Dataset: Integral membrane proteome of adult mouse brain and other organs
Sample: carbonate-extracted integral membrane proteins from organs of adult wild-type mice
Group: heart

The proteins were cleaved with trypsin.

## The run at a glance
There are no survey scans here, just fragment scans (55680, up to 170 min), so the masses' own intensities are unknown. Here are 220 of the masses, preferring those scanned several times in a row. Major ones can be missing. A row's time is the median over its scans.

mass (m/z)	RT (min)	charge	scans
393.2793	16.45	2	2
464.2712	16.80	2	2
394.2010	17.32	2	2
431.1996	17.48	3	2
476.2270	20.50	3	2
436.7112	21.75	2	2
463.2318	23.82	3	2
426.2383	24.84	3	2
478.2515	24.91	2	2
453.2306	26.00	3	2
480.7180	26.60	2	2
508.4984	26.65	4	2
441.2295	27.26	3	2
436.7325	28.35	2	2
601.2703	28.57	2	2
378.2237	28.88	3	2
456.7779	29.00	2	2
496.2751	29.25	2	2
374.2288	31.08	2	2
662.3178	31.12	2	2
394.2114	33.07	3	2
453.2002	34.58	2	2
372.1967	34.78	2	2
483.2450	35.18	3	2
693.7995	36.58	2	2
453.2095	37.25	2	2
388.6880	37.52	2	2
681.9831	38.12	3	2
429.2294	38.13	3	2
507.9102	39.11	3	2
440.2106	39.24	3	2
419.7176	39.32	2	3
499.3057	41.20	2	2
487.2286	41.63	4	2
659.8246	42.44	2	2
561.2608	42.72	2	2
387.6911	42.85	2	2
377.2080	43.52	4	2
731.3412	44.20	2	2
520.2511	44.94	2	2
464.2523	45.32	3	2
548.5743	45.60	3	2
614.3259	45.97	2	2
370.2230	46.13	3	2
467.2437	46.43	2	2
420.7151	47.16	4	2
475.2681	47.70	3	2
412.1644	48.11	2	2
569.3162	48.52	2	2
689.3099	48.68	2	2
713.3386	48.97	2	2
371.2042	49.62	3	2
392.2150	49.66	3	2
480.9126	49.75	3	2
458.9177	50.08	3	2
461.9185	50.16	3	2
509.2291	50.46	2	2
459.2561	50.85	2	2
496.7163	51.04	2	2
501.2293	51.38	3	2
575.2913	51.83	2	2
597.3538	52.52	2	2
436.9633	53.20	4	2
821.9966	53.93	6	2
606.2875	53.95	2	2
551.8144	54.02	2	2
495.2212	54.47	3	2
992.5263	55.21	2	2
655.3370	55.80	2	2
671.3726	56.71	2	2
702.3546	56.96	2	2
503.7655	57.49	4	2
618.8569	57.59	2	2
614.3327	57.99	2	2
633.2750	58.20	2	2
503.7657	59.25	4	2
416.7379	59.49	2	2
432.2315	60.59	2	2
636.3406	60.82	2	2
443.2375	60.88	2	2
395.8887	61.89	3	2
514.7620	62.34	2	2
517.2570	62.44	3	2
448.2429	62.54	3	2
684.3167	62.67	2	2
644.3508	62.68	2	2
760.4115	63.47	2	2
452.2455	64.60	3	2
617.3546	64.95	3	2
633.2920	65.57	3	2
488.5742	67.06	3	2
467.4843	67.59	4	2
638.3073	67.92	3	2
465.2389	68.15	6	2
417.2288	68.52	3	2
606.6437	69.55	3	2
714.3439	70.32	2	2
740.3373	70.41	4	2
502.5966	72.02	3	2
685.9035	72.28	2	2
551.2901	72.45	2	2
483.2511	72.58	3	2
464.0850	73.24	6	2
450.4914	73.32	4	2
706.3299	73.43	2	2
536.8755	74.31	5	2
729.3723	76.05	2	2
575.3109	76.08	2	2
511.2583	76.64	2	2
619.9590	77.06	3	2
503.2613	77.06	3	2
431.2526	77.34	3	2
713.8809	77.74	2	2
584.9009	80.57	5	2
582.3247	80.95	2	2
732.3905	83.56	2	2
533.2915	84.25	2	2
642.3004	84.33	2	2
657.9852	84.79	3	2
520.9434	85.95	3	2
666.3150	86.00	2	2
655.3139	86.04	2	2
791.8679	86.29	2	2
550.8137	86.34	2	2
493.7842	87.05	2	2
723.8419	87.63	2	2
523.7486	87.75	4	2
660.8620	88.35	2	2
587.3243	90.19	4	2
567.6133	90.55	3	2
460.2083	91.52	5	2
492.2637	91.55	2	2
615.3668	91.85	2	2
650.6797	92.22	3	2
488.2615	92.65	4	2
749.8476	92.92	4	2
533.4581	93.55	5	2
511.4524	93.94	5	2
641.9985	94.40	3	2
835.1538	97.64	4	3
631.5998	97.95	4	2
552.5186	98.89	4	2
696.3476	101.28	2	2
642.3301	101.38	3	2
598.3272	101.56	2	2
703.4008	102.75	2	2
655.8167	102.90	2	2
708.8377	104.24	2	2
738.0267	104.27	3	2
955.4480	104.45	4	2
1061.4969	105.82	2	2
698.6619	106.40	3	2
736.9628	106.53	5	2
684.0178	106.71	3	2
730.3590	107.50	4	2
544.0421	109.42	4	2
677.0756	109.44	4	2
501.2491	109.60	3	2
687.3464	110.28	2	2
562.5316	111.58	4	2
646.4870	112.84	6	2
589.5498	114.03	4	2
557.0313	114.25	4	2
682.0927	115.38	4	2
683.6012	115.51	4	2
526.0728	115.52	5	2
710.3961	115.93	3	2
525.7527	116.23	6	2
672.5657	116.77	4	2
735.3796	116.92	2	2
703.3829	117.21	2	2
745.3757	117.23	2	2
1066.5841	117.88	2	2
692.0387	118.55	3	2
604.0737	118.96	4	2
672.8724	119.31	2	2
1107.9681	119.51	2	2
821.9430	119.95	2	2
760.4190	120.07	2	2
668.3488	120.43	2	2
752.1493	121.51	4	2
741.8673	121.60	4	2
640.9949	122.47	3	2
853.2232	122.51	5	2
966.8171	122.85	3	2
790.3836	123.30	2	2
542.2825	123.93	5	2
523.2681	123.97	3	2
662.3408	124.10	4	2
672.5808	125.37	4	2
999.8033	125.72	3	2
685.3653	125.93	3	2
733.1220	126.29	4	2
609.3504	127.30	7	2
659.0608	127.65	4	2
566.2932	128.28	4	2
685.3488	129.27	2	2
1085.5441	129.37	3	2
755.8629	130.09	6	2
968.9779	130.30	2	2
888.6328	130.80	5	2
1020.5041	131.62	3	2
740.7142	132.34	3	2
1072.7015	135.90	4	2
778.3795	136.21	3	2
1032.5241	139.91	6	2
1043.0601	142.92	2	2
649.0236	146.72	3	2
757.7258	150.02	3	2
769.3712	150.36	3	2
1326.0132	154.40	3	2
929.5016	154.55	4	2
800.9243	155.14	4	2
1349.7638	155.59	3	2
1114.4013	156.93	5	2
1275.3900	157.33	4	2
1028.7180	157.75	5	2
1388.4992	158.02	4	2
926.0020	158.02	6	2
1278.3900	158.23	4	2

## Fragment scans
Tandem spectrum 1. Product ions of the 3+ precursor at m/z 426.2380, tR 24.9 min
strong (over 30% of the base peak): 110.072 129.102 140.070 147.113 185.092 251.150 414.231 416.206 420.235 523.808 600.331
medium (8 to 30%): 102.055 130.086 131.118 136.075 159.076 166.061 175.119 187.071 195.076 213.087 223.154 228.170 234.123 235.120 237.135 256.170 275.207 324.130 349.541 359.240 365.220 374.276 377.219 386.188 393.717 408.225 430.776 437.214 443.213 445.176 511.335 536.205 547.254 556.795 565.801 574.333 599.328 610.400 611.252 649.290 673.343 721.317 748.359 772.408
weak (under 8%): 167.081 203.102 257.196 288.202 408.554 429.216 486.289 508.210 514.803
Proposed peptides:
1. ETGEHLVHVKK - 0.99
Assigned peaks: a1 (102.055), immonium H (110.072), y1-H2O (129.102), y1-NH3 (130.086), y1 (147.113), internal TG (159.076), internal GE (187.071), a2 (203.102), b2-H2O (213.087), internal HL-CO (223.154), internal VK (228.170), internal VH (237.135), internal HL (251.150), y4^2+ (256.170), y2-H2O (257.196), y2 (275.207), internal GEH (324.130), y9^3+ (349.541), y3 (374.276), precursor-H2O^3+ (420.235), y7^2+ (430.776), internal GEHL (437.214), b8-H2O^2+ (443.213), y8-H2O^2+ (486.289), y4 (511.335), y9-H2O^2+ (514.803), y9^2+ (523.808), b5-H2O (536.205), b10-H2O^2+ (556.795), b10^2+ (565.801), y10^2+ (574.333), y5 (610.400), b6-H2O (649.290), b7-H2O (748.359)

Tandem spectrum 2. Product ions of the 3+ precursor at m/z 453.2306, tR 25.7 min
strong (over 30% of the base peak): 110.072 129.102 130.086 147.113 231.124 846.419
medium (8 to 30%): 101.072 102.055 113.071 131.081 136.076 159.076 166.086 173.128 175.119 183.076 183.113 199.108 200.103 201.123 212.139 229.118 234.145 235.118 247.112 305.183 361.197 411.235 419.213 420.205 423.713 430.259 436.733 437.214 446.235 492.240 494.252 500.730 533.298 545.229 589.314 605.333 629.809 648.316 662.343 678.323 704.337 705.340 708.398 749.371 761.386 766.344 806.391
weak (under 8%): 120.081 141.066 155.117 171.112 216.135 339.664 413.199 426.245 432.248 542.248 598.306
Proposed peptides:
1. VM[Oxidation]KHPTDLDASK - 0.99
Assigned peaks: immonium H (110.072), y1-H2O (129.102), y1-NH3 (130.086), y1 (147.113), b2-CH4SO (183.113), y2-H2O (216.135), y2 (234.145), b2 (247.112), y3 (305.183), b7^2+ (413.199), y4 (420.205), y8^2+ (423.713), y9^2+ (492.240), b4-H2O (494.252), y5 (533.298), internal PTDLD (542.248), y11^2+ (629.809), y6 (648.316), y7 (749.371), y8 (846.419)

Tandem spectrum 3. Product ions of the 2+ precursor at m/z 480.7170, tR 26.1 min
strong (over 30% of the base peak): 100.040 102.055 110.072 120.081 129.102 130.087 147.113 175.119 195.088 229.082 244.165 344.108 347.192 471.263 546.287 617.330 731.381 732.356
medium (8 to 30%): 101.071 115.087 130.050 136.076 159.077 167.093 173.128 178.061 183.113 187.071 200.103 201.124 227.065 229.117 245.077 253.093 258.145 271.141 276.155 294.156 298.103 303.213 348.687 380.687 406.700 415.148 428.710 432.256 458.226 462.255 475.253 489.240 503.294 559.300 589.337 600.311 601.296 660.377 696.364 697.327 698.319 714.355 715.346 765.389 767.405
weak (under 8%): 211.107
Proposed peptides:
1. [Acetyl]-GEDAAQAEK - 0.99
Assigned peaks: b1 (100.040), immonium Q (101.071), immonium E (102.055), y1-H2O (129.102), y1-NH3 (130.087), y1 (147.113), b2 (229.082), y2-H2O (258.145), internal AAQ (271.141), y2 (276.155), b3 (344.108), y3 (347.192), b4 (415.148), y4-NH3 (458.226), y4 (475.253), y5 (546.287), y6 (617.330), y7-H2O (714.355), y7 (732.356)

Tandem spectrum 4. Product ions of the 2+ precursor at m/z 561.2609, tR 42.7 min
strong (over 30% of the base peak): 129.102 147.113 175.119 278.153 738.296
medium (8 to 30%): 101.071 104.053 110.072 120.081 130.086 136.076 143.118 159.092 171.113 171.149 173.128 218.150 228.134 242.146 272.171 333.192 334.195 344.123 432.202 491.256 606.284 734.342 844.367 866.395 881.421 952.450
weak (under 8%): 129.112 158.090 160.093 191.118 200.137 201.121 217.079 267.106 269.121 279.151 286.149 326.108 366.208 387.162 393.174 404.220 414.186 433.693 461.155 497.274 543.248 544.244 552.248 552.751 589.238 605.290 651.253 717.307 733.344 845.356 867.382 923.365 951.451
Proposed peptides:
1. [Formyl]-NLKSEEDMK - 0.90
Assigned peaks: immonium M (104.053), y1-H2O (129.102), y1-NH3 (130.086), y1 (147.113), a2 (228.134), y2 (278.153), b3-H2O (366.208), y3 (393.174), y7^2+ (433.693), precursor-H2O^2+ (552.248), precursor-NH3^2+ (552.751), y5 (651.253), y6 (738.296), b7 (844.367), y7 (866.395)

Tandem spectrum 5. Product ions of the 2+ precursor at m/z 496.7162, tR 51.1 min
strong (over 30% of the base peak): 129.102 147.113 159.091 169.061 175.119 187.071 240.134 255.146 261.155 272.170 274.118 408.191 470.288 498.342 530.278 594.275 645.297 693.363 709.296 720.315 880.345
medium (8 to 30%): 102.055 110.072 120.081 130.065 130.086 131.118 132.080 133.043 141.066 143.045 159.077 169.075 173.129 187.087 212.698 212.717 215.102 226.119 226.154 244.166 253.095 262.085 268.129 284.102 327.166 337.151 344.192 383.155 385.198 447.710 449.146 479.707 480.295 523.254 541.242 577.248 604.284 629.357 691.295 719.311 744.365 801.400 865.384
Proposed peptides:
1. IC[Carbamidomethyl]DQWDR - 0.75
Assigned peaks: immonium C(cam) (133.043), immonium W (159.091), y1 (175.119), b2 (274.118), y4 (604.284), y5 (719.311)

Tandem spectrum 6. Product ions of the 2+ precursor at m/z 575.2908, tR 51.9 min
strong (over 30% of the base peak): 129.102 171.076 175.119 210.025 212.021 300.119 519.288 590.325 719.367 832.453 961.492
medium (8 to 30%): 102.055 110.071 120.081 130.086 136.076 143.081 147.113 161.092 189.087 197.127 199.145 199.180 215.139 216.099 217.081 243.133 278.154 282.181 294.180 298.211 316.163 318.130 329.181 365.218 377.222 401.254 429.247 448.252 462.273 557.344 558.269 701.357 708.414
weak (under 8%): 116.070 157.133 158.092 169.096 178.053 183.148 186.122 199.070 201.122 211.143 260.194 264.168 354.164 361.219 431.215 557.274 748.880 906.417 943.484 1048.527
Proposed peptides:
1. TSELEAASSVR - 0.99
Assigned peaks: immonium E (102.055), internal AA (143.081), y1-NH3 (158.092), a2 (161.092), b2-H2O (171.076), y1 (175.119), b2 (189.087), internal SE-H2O (199.070), internal EL-CO (215.139), internal SE (217.081), internal EL (243.133), b3-H2O (300.119), b3 (318.130), y3 (361.219), b4 (431.215), y4 (448.252), y5 (519.288), y6 (590.325), y7-H2O (701.357), y7 (719.367), y8 (832.453), y9-H2O (943.484), y9 (961.492), y10 (1048.527)

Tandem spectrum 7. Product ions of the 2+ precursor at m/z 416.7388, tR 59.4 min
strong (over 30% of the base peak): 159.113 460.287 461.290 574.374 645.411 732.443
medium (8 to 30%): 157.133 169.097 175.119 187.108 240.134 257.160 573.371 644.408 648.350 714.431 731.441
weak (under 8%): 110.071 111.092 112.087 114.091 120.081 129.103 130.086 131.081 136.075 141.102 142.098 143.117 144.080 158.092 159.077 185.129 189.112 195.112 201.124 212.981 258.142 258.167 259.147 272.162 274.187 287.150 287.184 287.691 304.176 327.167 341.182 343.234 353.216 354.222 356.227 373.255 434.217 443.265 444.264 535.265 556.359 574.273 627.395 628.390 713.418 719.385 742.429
Proposed peptides:
1. LAITMQR - 0.90
Assigned peaks: immonium R-NH3 (112.087), a2 (157.133), y1-NH3 (158.092), y1 (175.119), b2 (185.129), y3 (434.217), y4 (535.265), y5 (648.350), y6 (719.385)
Further peaks fit a co-eluting peptide: VSALSVVR, 2+, precursor 415.76. Ions: b2 (187.108), y2 (274.187), y3 (373.255), y4 (460.287), y5 (573.371), y6 (644.408), y7 (731.441)

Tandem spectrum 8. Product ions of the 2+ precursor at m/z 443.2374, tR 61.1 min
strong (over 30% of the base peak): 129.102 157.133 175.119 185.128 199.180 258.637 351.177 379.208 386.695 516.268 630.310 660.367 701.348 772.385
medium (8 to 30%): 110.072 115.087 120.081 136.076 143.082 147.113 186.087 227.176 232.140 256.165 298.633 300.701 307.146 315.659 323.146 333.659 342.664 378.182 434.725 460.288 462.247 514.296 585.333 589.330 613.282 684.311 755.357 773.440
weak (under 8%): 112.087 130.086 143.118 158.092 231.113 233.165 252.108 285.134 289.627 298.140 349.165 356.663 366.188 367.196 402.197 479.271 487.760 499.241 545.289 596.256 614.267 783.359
Proposed peptides:
1. LAANHFGR - 0.99
Assigned peaks: immonium H (110.072), immonium R-NH3 (112.087), internal AA-CO (115.087), immonium F (120.081), internal AA (143.082), a2 (157.133), y1-NH3 (158.092), y1 (175.119), b2 (185.128), internal AN (186.087), y2 (232.140), internal NH (252.108), b3 (256.165), y4^2+ (258.637), internal HF (285.134), y5-NH3^2+ (307.146), y5^2+ (315.659), internal ANH (323.146), y6-NH3^2+ (342.664), y6^2+ (351.177), y7-NH3^2+ (378.182), y3 (379.208), y7^2+ (386.695), precursor-NH3^2+ (434.725), y4-NH3 (499.241), y4 (516.268), y5-NH3 (613.282), y5 (630.310), y6 (701.348), y7-NH3 (755.357), y7 (772.385)

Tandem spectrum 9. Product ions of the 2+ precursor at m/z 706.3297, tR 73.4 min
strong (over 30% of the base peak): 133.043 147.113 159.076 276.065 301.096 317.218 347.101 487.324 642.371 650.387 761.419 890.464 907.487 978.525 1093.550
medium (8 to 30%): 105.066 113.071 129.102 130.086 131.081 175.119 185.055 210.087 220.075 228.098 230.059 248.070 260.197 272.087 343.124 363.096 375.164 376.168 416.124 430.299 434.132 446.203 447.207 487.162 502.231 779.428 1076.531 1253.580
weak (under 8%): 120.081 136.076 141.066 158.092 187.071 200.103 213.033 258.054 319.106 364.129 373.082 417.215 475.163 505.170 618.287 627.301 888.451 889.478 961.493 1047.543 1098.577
Proposed peptides:
1. ASC[Carbamidomethyl]DAQT[Formyl]YGIGLK - 0.90
Assigned peaks: y1-H2O (129.102), y1-NH3 (130.086), a2 (131.081), immonium C(cam) (133.043), immonium Y (136.076), b2-H2O (141.066), y1 (147.113), b2 (159.076), internal DA (187.071), internal AQ (200.103), internal SC[Carbamidomethyl]-CO (220.075), internal SC[Carbamidomethyl]-H2O (230.059), internal SC[Carbamidomethyl] (248.070), y2 (260.197), internal C[Carbamidomethyl]D (276.065), b3-H2O (301.096), y3 (317.218), b3 (319.106), internal C[Carbamidomethyl]DA (347.101), internal SC[Carbamidomethyl]D (363.096), b4-H2O (416.124), y4 (430.299), b4 (434.132), internal C[Carbamidomethyl]DAQ (475.163), b5-H2O (487.162), y5 (487.324), b5 (505.170), y11-H2O^2+ (618.287), y6 (650.387), y7-H2O (761.419), y7 (779.428), y8-H2O (889.478), y8-NH3 (890.464), y8 (907.487), y9-NH3 (961.493), y9 (978.525), y10-NH3 (1076.531), y10 (1093.550), y11 (1253.580)

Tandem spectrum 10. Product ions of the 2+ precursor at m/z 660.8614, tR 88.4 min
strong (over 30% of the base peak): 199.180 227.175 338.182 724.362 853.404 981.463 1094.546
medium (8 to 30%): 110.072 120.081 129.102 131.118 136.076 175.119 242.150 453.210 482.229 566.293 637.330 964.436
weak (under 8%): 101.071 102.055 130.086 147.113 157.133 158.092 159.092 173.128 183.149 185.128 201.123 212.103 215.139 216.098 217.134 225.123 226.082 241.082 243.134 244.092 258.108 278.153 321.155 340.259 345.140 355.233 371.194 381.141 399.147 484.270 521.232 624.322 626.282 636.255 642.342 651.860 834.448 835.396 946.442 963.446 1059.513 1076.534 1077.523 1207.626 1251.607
Proposed peptides:
1. IIIQESALDYR - 0.99
Assigned peaks: immonium Q (101.071), immonium E (102.055), immonium Y (136.076), internal AL-CO (157.133), y1-NH3 (158.092), y1 (175.119), internal AL (185.128), a2 (199.180), b2 (227.175), internal IQ (242.150), internal QE (258.108), y2-NH3 (321.155), y2 (338.182), b3 (340.259), internal QES (345.140), internal IIQ (355.233), internal IQE (371.194), y3 (453.210), y8-H2O^2+ (482.229), y4 (566.293), y5 (637.330), precursor-H2O^2+ (651.860), y6 (724.362), y7-H2O (835.396), y7 (853.404), y8-H2O (963.446), y8-NH3 (964.436), y8 (981.463), y9-H2O (1076.534), y9-NH3 (1077.523), y9 (1094.546), y10 (1207.626)

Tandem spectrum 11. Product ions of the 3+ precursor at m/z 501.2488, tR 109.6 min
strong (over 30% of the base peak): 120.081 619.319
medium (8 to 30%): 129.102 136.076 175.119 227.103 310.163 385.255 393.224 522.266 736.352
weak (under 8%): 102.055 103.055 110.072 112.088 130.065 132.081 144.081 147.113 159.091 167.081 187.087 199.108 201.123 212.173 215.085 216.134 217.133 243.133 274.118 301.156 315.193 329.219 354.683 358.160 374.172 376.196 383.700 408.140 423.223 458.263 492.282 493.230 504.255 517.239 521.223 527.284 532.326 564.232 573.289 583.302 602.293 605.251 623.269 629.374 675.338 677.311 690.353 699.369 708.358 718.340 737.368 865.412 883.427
Proposed peptides:
1. SKIEDYFPEFAR - 0.99
Assigned peaks: immonium E (102.055), immonium R-NH3 (112.088), immonium F (120.081), immonium Y (136.076), y1 (175.119), b2-NH3 (199.108), b2 (216.134), internal PE (227.103), internal IE (243.133), y5-H2O^2+ (301.156), y5^2+ (310.163), b3 (329.219), internal IED (358.160), internal FPE (374.172), y3-NH3 (376.196), y6^2+ (383.700), y3 (393.224), internal EDY (408.140), b4 (458.263), y4-H2O (504.255), internal IEDY (521.223), y4 (522.266), b5 (573.289), y5-NH3 (602.293), y5 (619.319), a6 (708.358), b6-H2O (718.340), b6 (736.352), b7-H2O (865.412), b7 (883.427)

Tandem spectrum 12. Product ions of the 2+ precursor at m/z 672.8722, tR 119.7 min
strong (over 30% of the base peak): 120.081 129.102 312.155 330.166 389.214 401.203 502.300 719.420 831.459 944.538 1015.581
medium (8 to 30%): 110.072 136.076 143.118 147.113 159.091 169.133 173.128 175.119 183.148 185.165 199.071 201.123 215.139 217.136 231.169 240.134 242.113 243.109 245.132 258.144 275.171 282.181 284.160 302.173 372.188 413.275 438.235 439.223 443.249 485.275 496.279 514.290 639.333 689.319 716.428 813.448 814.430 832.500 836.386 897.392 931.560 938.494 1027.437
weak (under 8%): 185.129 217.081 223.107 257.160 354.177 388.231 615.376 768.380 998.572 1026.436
Proposed peptides:
1. [Formyl]-TSIAIDTIINQK - 0.80
2. TS[Formyl]IAIDTIINQK - 0.05
Positional isomers that this scan does not fully resolve.
Assigned peaks, taking the likeliest candidate: y1-H2O (129.102), y1 (147.113), internal SI-CO (173.128), internal IA (185.129), b2-H2O (199.071), internal SI (201.123), internal TI (215.139), b2 (217.081), internal NQ (243.109), y2-H2O (257.160), y2-NH3 (258.144), y2 (275.171), a3 (302.173), b3-H2O (312.155), b3 (330.166), y3-NH3 (372.188), y3 (389.214), b4 (401.203), internal IDTI (443.249), y4-NH3 (485.275), b5-H2O (496.279), y4 (502.300), b5 (514.290), y5 (615.376), y6 (716.428), y7-H2O (813.448), y7-NH3 (814.430), y7 (831.459), y8 (944.538), y9 (1015.581)

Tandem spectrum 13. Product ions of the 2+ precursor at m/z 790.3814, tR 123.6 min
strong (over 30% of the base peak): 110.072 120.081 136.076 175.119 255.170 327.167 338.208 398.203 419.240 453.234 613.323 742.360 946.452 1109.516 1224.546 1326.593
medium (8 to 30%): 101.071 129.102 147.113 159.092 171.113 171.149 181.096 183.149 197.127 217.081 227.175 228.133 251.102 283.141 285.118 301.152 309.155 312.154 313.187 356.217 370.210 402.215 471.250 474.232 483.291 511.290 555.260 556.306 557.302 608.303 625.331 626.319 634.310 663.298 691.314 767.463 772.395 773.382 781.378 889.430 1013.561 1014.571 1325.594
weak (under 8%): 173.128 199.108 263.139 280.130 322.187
Proposed peptides:
1. [Formyl]-ILTDYGFEGHPFR - 0.90
Assigned peaks: immonium H (110.072), immonium F (120.081), immonium Y (136.076), y1 (175.119), internal TD (217.081), a2 (227.175), b2 (255.170), y2 (322.187), b3-H2O (338.208), b3 (356.217), y3-NH3 (402.215), y3 (419.240), b4-H2O (453.234), b4 (471.250), y9^2+ (555.260), y4 (556.306), y5 (613.323), b5 (634.310), y11^2+ (663.298), y6 (742.360), precursor-H2O^2+ (781.378), y7 (889.430), y8 (946.452), y9 (1109.516), y10 (1224.546), y11 (1325.594), y11 13C (1326.593)

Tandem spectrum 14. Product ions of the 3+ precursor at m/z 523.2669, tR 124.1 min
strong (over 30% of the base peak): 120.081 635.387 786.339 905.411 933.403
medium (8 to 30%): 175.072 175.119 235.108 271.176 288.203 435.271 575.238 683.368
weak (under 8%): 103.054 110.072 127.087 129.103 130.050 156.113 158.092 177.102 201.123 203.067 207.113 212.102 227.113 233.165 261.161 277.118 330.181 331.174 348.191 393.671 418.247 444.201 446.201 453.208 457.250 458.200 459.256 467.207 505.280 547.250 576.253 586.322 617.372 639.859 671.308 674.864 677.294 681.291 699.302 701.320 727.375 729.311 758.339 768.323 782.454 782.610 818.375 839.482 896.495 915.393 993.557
Proposed peptides:
1. DSSREPGGFLSFLR - 0.99
Assigned peaks: immonium F (120.081), y1-NH3 (158.092), a2 (175.072), y1 (175.119), internal LS (201.123), b2 (203.067), internal SF-CO (207.113), internal PGG (212.102), internal FL-CO (233.165), internal SF (235.108), internal FL (261.161), y2-NH3 (271.176), y2 (288.203), internal FLS-H2O (330.181), internal SSR (331.174), internal FLS (348.191), b8^2+ (393.671), y3-NH3 (418.247), y3 (435.271), b4 (446.201), b9-H2O^2+ (458.200), b9^2+ (467.207), y4-NH3 (505.280), a5 (547.250), b5 (575.238), y5-H2O (617.372), y5 (635.387), y11^2+ (639.859), y12-NH3^2+ (674.864), y12^2+ (683.368), a7 (701.320), b7 (729.311), a8 (758.339), b8-H2O (768.323), y6 (782.454), b8 (786.339), y7 (839.482), y8 (896.495), a9 (905.411), b9-H2O (915.393), b9 (933.403), y9 (993.557)

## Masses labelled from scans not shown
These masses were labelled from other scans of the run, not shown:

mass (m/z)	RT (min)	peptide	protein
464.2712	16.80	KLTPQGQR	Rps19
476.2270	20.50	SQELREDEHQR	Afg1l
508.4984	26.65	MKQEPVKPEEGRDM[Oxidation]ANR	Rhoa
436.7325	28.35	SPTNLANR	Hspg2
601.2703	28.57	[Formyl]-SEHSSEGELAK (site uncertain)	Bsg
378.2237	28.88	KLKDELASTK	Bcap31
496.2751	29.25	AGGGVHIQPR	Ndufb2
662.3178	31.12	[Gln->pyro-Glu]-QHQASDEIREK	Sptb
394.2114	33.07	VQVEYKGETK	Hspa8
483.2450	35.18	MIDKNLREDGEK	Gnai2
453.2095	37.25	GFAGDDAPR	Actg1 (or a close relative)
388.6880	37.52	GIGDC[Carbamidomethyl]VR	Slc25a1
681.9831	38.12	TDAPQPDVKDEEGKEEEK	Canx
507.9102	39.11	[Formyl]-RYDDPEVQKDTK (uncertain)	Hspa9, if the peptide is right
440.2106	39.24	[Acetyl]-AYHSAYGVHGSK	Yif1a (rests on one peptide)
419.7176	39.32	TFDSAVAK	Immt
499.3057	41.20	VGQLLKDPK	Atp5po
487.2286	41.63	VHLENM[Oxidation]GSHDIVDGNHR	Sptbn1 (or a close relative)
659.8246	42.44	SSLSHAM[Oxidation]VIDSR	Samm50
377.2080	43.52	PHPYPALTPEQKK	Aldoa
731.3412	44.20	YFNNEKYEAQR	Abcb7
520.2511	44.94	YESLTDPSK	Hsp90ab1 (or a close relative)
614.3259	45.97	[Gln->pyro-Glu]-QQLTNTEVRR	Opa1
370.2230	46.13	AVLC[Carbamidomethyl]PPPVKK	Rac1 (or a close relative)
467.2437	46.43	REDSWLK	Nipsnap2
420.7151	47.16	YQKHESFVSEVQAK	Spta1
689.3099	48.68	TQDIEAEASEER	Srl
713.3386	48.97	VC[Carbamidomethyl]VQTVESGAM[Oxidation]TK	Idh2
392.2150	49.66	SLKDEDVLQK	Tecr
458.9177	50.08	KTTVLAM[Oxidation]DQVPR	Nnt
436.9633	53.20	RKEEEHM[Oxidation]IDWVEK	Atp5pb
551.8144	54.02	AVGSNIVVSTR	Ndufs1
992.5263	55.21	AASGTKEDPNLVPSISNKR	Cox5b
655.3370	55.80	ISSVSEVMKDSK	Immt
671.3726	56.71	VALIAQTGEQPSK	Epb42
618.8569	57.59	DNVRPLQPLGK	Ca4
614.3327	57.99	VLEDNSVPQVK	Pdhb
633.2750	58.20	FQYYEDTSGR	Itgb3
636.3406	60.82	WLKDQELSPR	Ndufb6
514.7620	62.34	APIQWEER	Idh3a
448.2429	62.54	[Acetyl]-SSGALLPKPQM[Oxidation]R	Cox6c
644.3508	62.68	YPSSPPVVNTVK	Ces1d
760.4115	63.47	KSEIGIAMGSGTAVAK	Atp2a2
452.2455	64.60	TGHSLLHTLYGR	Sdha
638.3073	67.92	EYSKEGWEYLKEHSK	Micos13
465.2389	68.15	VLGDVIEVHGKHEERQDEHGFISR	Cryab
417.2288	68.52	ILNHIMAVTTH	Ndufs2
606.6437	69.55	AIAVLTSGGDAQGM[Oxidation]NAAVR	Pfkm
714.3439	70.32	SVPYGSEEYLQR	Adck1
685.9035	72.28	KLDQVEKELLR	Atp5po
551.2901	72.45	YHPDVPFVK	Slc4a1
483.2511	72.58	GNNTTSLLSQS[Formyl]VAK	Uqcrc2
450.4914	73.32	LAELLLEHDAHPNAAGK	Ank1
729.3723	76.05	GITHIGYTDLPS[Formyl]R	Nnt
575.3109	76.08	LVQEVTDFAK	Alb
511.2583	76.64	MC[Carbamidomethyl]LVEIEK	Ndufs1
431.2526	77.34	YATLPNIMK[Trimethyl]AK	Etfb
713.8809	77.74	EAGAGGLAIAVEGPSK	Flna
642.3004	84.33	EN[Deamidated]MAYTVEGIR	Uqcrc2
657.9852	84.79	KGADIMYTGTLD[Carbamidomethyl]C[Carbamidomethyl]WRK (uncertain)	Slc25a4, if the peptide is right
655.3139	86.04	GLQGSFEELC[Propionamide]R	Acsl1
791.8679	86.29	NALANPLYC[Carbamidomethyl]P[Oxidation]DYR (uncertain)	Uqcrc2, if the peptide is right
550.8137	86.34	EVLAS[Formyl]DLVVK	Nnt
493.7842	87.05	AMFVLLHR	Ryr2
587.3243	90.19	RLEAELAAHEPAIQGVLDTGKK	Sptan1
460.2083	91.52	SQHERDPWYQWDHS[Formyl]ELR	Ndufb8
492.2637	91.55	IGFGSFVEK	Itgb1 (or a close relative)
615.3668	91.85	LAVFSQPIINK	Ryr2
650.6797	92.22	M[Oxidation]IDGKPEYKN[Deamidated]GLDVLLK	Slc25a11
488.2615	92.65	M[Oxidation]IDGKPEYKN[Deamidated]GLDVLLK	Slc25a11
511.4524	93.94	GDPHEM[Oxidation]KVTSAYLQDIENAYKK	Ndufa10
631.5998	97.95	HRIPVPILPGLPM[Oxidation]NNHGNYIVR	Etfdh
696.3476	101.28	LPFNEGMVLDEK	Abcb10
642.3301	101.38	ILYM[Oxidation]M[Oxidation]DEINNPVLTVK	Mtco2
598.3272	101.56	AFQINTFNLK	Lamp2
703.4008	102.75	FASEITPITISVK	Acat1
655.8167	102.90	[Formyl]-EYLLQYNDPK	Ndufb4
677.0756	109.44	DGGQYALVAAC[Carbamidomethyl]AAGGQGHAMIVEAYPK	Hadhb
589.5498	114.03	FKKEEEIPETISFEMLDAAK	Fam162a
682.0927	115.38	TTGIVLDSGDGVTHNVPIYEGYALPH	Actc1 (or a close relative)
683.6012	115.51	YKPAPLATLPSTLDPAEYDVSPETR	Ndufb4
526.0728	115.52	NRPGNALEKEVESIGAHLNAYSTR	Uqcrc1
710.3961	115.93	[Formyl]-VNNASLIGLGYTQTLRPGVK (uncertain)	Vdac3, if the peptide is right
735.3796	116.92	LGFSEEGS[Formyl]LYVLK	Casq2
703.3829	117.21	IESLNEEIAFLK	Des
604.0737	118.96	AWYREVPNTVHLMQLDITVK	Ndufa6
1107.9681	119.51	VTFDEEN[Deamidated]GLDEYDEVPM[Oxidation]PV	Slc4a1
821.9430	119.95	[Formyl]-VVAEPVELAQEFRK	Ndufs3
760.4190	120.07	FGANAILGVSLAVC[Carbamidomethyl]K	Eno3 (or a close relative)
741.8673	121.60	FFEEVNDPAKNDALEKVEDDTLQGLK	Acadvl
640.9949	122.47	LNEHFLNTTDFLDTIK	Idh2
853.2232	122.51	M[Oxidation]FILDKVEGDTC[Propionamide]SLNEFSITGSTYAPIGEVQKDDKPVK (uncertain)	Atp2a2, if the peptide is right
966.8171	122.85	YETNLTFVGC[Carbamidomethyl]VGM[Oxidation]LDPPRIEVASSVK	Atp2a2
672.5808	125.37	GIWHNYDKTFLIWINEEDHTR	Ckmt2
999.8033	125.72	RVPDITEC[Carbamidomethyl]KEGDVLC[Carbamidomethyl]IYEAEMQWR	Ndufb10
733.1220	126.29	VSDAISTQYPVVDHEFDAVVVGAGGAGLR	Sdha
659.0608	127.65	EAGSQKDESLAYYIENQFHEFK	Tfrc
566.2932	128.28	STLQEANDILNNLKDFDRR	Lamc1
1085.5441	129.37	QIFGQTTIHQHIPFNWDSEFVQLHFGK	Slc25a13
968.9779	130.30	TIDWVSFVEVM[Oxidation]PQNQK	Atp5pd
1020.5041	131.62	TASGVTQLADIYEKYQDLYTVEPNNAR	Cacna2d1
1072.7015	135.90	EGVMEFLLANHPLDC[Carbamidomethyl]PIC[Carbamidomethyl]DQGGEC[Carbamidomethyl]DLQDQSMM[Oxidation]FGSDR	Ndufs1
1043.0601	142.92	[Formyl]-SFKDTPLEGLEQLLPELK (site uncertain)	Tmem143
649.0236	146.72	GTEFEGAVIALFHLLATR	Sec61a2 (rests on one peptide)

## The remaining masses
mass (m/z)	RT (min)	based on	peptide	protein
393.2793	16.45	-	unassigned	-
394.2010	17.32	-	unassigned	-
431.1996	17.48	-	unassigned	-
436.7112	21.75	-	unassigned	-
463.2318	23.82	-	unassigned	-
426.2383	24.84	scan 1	ETGEHLVHVKK	Flna
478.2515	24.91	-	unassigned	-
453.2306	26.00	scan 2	VM[Oxidation]KHPTDLDASK	Ckmt2
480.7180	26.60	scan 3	[Acetyl]-GEDAAQAEK	Cavin2
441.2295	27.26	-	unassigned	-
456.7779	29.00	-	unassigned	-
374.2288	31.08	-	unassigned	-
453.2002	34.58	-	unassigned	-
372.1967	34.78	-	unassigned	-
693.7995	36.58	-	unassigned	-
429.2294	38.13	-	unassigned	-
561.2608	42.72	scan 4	[Formyl]-NLKSEEDMK	Mb
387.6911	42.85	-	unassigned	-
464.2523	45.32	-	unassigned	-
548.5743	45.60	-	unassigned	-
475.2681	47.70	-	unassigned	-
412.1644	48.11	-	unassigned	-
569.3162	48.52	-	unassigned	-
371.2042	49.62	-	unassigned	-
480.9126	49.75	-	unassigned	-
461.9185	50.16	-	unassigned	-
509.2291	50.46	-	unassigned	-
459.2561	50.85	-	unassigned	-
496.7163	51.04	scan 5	IC[Carbamidomethyl]DQWDR (uncertain)	Actn2, if the peptide is right
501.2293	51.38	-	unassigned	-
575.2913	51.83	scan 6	TSELEAASSVR	Ttn
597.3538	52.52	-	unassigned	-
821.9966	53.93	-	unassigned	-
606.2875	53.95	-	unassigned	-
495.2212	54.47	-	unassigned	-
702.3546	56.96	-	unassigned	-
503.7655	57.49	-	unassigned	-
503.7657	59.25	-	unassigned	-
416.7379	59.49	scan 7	LAITMQR	Igtp (or a close relative)
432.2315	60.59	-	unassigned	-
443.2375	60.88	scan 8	LAANHFGR	Nnt
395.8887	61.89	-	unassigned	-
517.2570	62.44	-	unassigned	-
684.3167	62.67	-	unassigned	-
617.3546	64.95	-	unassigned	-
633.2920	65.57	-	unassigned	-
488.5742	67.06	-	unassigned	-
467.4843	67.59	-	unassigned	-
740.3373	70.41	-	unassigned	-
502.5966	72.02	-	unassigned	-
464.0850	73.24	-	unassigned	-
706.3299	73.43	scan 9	ASC[Carbamidomethyl]DAQT[Formyl]YGIGLK	Etfdh
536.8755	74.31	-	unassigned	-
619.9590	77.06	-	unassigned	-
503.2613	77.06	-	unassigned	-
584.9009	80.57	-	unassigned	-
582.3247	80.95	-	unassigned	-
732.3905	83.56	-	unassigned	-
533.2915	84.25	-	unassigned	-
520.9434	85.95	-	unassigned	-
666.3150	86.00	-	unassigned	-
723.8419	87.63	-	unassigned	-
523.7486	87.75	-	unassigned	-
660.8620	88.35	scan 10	IIIQESALDYR	Glg1
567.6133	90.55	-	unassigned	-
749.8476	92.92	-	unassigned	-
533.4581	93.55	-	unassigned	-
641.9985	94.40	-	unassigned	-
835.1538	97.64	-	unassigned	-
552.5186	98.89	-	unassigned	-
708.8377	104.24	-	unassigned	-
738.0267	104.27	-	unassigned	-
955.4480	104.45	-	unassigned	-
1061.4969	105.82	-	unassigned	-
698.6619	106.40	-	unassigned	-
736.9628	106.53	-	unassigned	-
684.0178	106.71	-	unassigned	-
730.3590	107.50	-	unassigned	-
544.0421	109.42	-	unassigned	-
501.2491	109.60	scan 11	SKIEDYFPEFAR	Gnas
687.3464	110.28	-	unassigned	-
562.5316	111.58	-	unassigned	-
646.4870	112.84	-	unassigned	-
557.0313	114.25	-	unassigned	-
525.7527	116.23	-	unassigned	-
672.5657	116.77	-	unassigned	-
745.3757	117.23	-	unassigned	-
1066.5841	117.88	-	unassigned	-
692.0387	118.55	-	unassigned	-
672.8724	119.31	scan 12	[Formyl]-TSIAIDTIINQK (site uncertain)	Atp5f1a
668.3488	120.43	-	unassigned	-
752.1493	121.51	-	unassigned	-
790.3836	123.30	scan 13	[Formyl]-ILTDYGFEGHPFR	Ndufs3
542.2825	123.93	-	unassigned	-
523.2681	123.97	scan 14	DSSREPGGFLSFLR	Ank1
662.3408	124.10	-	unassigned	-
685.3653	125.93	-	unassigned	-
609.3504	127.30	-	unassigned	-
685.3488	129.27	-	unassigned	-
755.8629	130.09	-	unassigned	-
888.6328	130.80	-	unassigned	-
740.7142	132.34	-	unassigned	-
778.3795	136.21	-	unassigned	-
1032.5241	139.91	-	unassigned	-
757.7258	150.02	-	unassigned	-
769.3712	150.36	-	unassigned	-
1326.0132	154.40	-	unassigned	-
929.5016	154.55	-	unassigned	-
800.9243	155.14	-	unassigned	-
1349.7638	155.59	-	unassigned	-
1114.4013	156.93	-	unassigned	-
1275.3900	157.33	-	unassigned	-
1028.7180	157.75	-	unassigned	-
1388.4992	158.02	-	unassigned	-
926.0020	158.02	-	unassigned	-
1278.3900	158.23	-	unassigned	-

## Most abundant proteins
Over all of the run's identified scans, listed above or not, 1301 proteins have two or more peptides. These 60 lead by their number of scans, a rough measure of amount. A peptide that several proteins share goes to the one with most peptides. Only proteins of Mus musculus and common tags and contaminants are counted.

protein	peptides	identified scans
ADP/ATP translocase 1 (Slc25a4, P48962)	112	771
Sarcoplasmic/endoplasmic reticulum calcium ATPase 2 (Atp2a2, O55143)	151	641
Creatine kinase S-type, mitochondrial (Ckmt2, Q6P8J7)	65	427
NAD(P) transhydrogenase, mitochondrial (Nnt, Q61941)	96	415
Cytochrome b-c1 complex subunit 1, mitochondrial (Uqcrc1, Q9CZ13)	61	371
NADH-ubiquinone oxidoreductase 75 kDa subunit, mitochondrial (Ndufs1, Q91VD9)	86	359
Myosin-6 (Myh6, Q02566)	176	356
Cytochrome b-c1 complex subunit 2, mitochondrial (Uqcrc2, Q9DB77)	67	314
MICOS complex subunit Mic60 (Immt, Q8CAQ8)	96	300
Solute carrier family 25 member 3 (Slc25a3, Q8VEM8)	62	288
Band 3 anion transport protein (Slc4a1, P04919)	90	284
Non-selective voltage-gated ion channel VDAC1 (Vdac1, Q60932)	55	283
ATP synthase F(1) complex subunit alpha, mitochondrial (Atp5f1a, Q03265)	80	281
NADH dehydrogenase [ubiquinone] iron-sulfur protein 2, mitochondrial (Ndufs2, Q91WD5)	63	269
Electron transfer flavoprotein-ubiquinone oxidoreductase, mitochondrial (Etfdh, Q921G7)	74	263
ATP synthase peripheral stalk subunit b, mitochondrial (Atp5pb, Q9CQQ7)	59	235
Carnitine O-palmitoyltransferase 1, muscle isoform (Cpt1b, Q924X2)	73	231
Cytochrome c oxidase subunit 2 (Mtco2, P00405)	42	229
Long-chain-fatty-acid--CoA ligase 1 (Acsl1, P41216)	65	222
3-ketoacyl-CoA thiolase, mitochondrial (Acaa2, Q8BWT1)	59	221
Sodium/potassium-transporting ATPase subunit alpha-1 (Atp1a1, Q8VDN2)	76	181
Ryanodine receptor 2 (Ryr2, E9Q401)	150	180
ATP synthase F(1) complex catalytic subunit beta, mitochondrial (Atp5f1b, P56480)	44	180
Cytochrome c oxidase subunit 4 isoform 1, mitochondrial (Cox4i1, P19783)	38	180
NADH dehydrogenase [ubiquinone] flavoprotein 1, mitochondrial (Ndufv1, Q91YT0)	45	178
Electrogenic aspartate/glutamate antiporter SLC25A12, mitochondrial (Slc25a12, Q8BH59)	62	174
Hemoglobin subunit beta-1 (Hbb-b1, P02088)	51	166
Cytochrome c1, heme protein, mitochondrial (Cyc1, Q9D0M3)	45	165
Ankyrin-1 (Ank1, Q02357)	101	164
Spectrin alpha chain, erythrocytic 1 (Spta1, P08032)	116	155
NADH dehydrogenase [ubiquinone] 1 alpha subcomplex subunit 9, mitochondrial (Ndufa9, Q9DC69)	60	153
NADH dehydrogenase [ubiquinone] 1 alpha subcomplex subunit 10, mitochondrial (Ndufa10, Q99LC3)	48	147
Cytochrome b-c1 complex subunit Rieske, mitochondrial (Uqcrfs1, Q9CR68)	37	146
Cytochrome c oxidase subunit 5B, mitochondrial (Cox5b, P19536)	29	144
ATP synthase peripheral stalk subunit d, mitochondrial (Atp5pd, Q9DCX2)	42	142
Trifunctional enzyme subunit alpha, mitochondrial (Hadha, Q8BMS1)	56	133
Spectrin beta chain, erythrocytic (Sptb, P15508)	100	131
Very long-chain specific acyl-CoA dehydrogenase, mitochondrial (Acadvl, P50544)	54	131
Spectrin alpha chain, non-erythrocytic 1 (Sptan1, P16546)	109	126
Spectrin beta chain, non-erythrocytic 1 (Sptbn1, Q62261)	98	124
Dynamin-like GTPase OPA1, mitochondrial (Opa1, P58281)	74	124
Electrogenic aspartate/glutamate antiporter SLC25A13, mitochondrial (Slc25a13, Q9QXX4)	51	122
Mitochondrial 2-oxoglutarate/malate carrier protein (Slc25a11, Q9CR62)	44	114
Trifunctional enzyme subunit beta, mitochondrial (Hadhb, Q99JY0)	42	106
NADH dehydrogenase [ubiquinone] iron-sulfur protein 3, mitochondrial (Ndufs3, Q9DCT2)	42	105
Apoptosis-inducing factor 1, mitochondrial (Aifm1, Q9Z0X1)	40	103
NADH dehydrogenase [ubiquinone] 1 alpha subcomplex subunit 8 (Ndufa8, Q9DCJ5)	36	102
Sarcalumenin (Srl, Q7TQ48)	46	98
Hemoglobin subunit alpha (Hba, P01942)	28	98
NADH dehydrogenase [ubiquinone] 1 beta subcomplex subunit 9 (Ndufb9, Q9CQJ8)	24	98
Succinate dehydrogenase [ubiquinone] flavoprotein subunit, mitochondrial (Sdha, Q8K2B3)	39	96
Glyceraldehyde-3-phosphate dehydrogenase (Gapdh, P16858)	30	96
Cytochrome b-c1 complex subunit 7 (Uqcrb, Q9D855)	24	96
Mitochondrial carnitine/acylcarnitine carrier protein (Slc25a20, Q9Z2Z6)	37	95
Hexokinase-2 (Hk2, O08528)	51	91
Non-selective voltage-gated ion channel VDAC2 (Vdac2, Q60930)	35	91
Mitochondrial inner membrane m-AAA protease component AFG3L2 (Afg3l2, Q8JZQ2)	57	90
Filamin-A (Flna, Q8BTM8)	72	88
Endoplasmic reticulum chaperone BiP (Hspa5, P20029)	43	88
NADH dehydrogenase [ubiquinone] 1 alpha subcomplex subunit 12 (Ndufa12, Q7TMF3)	30	88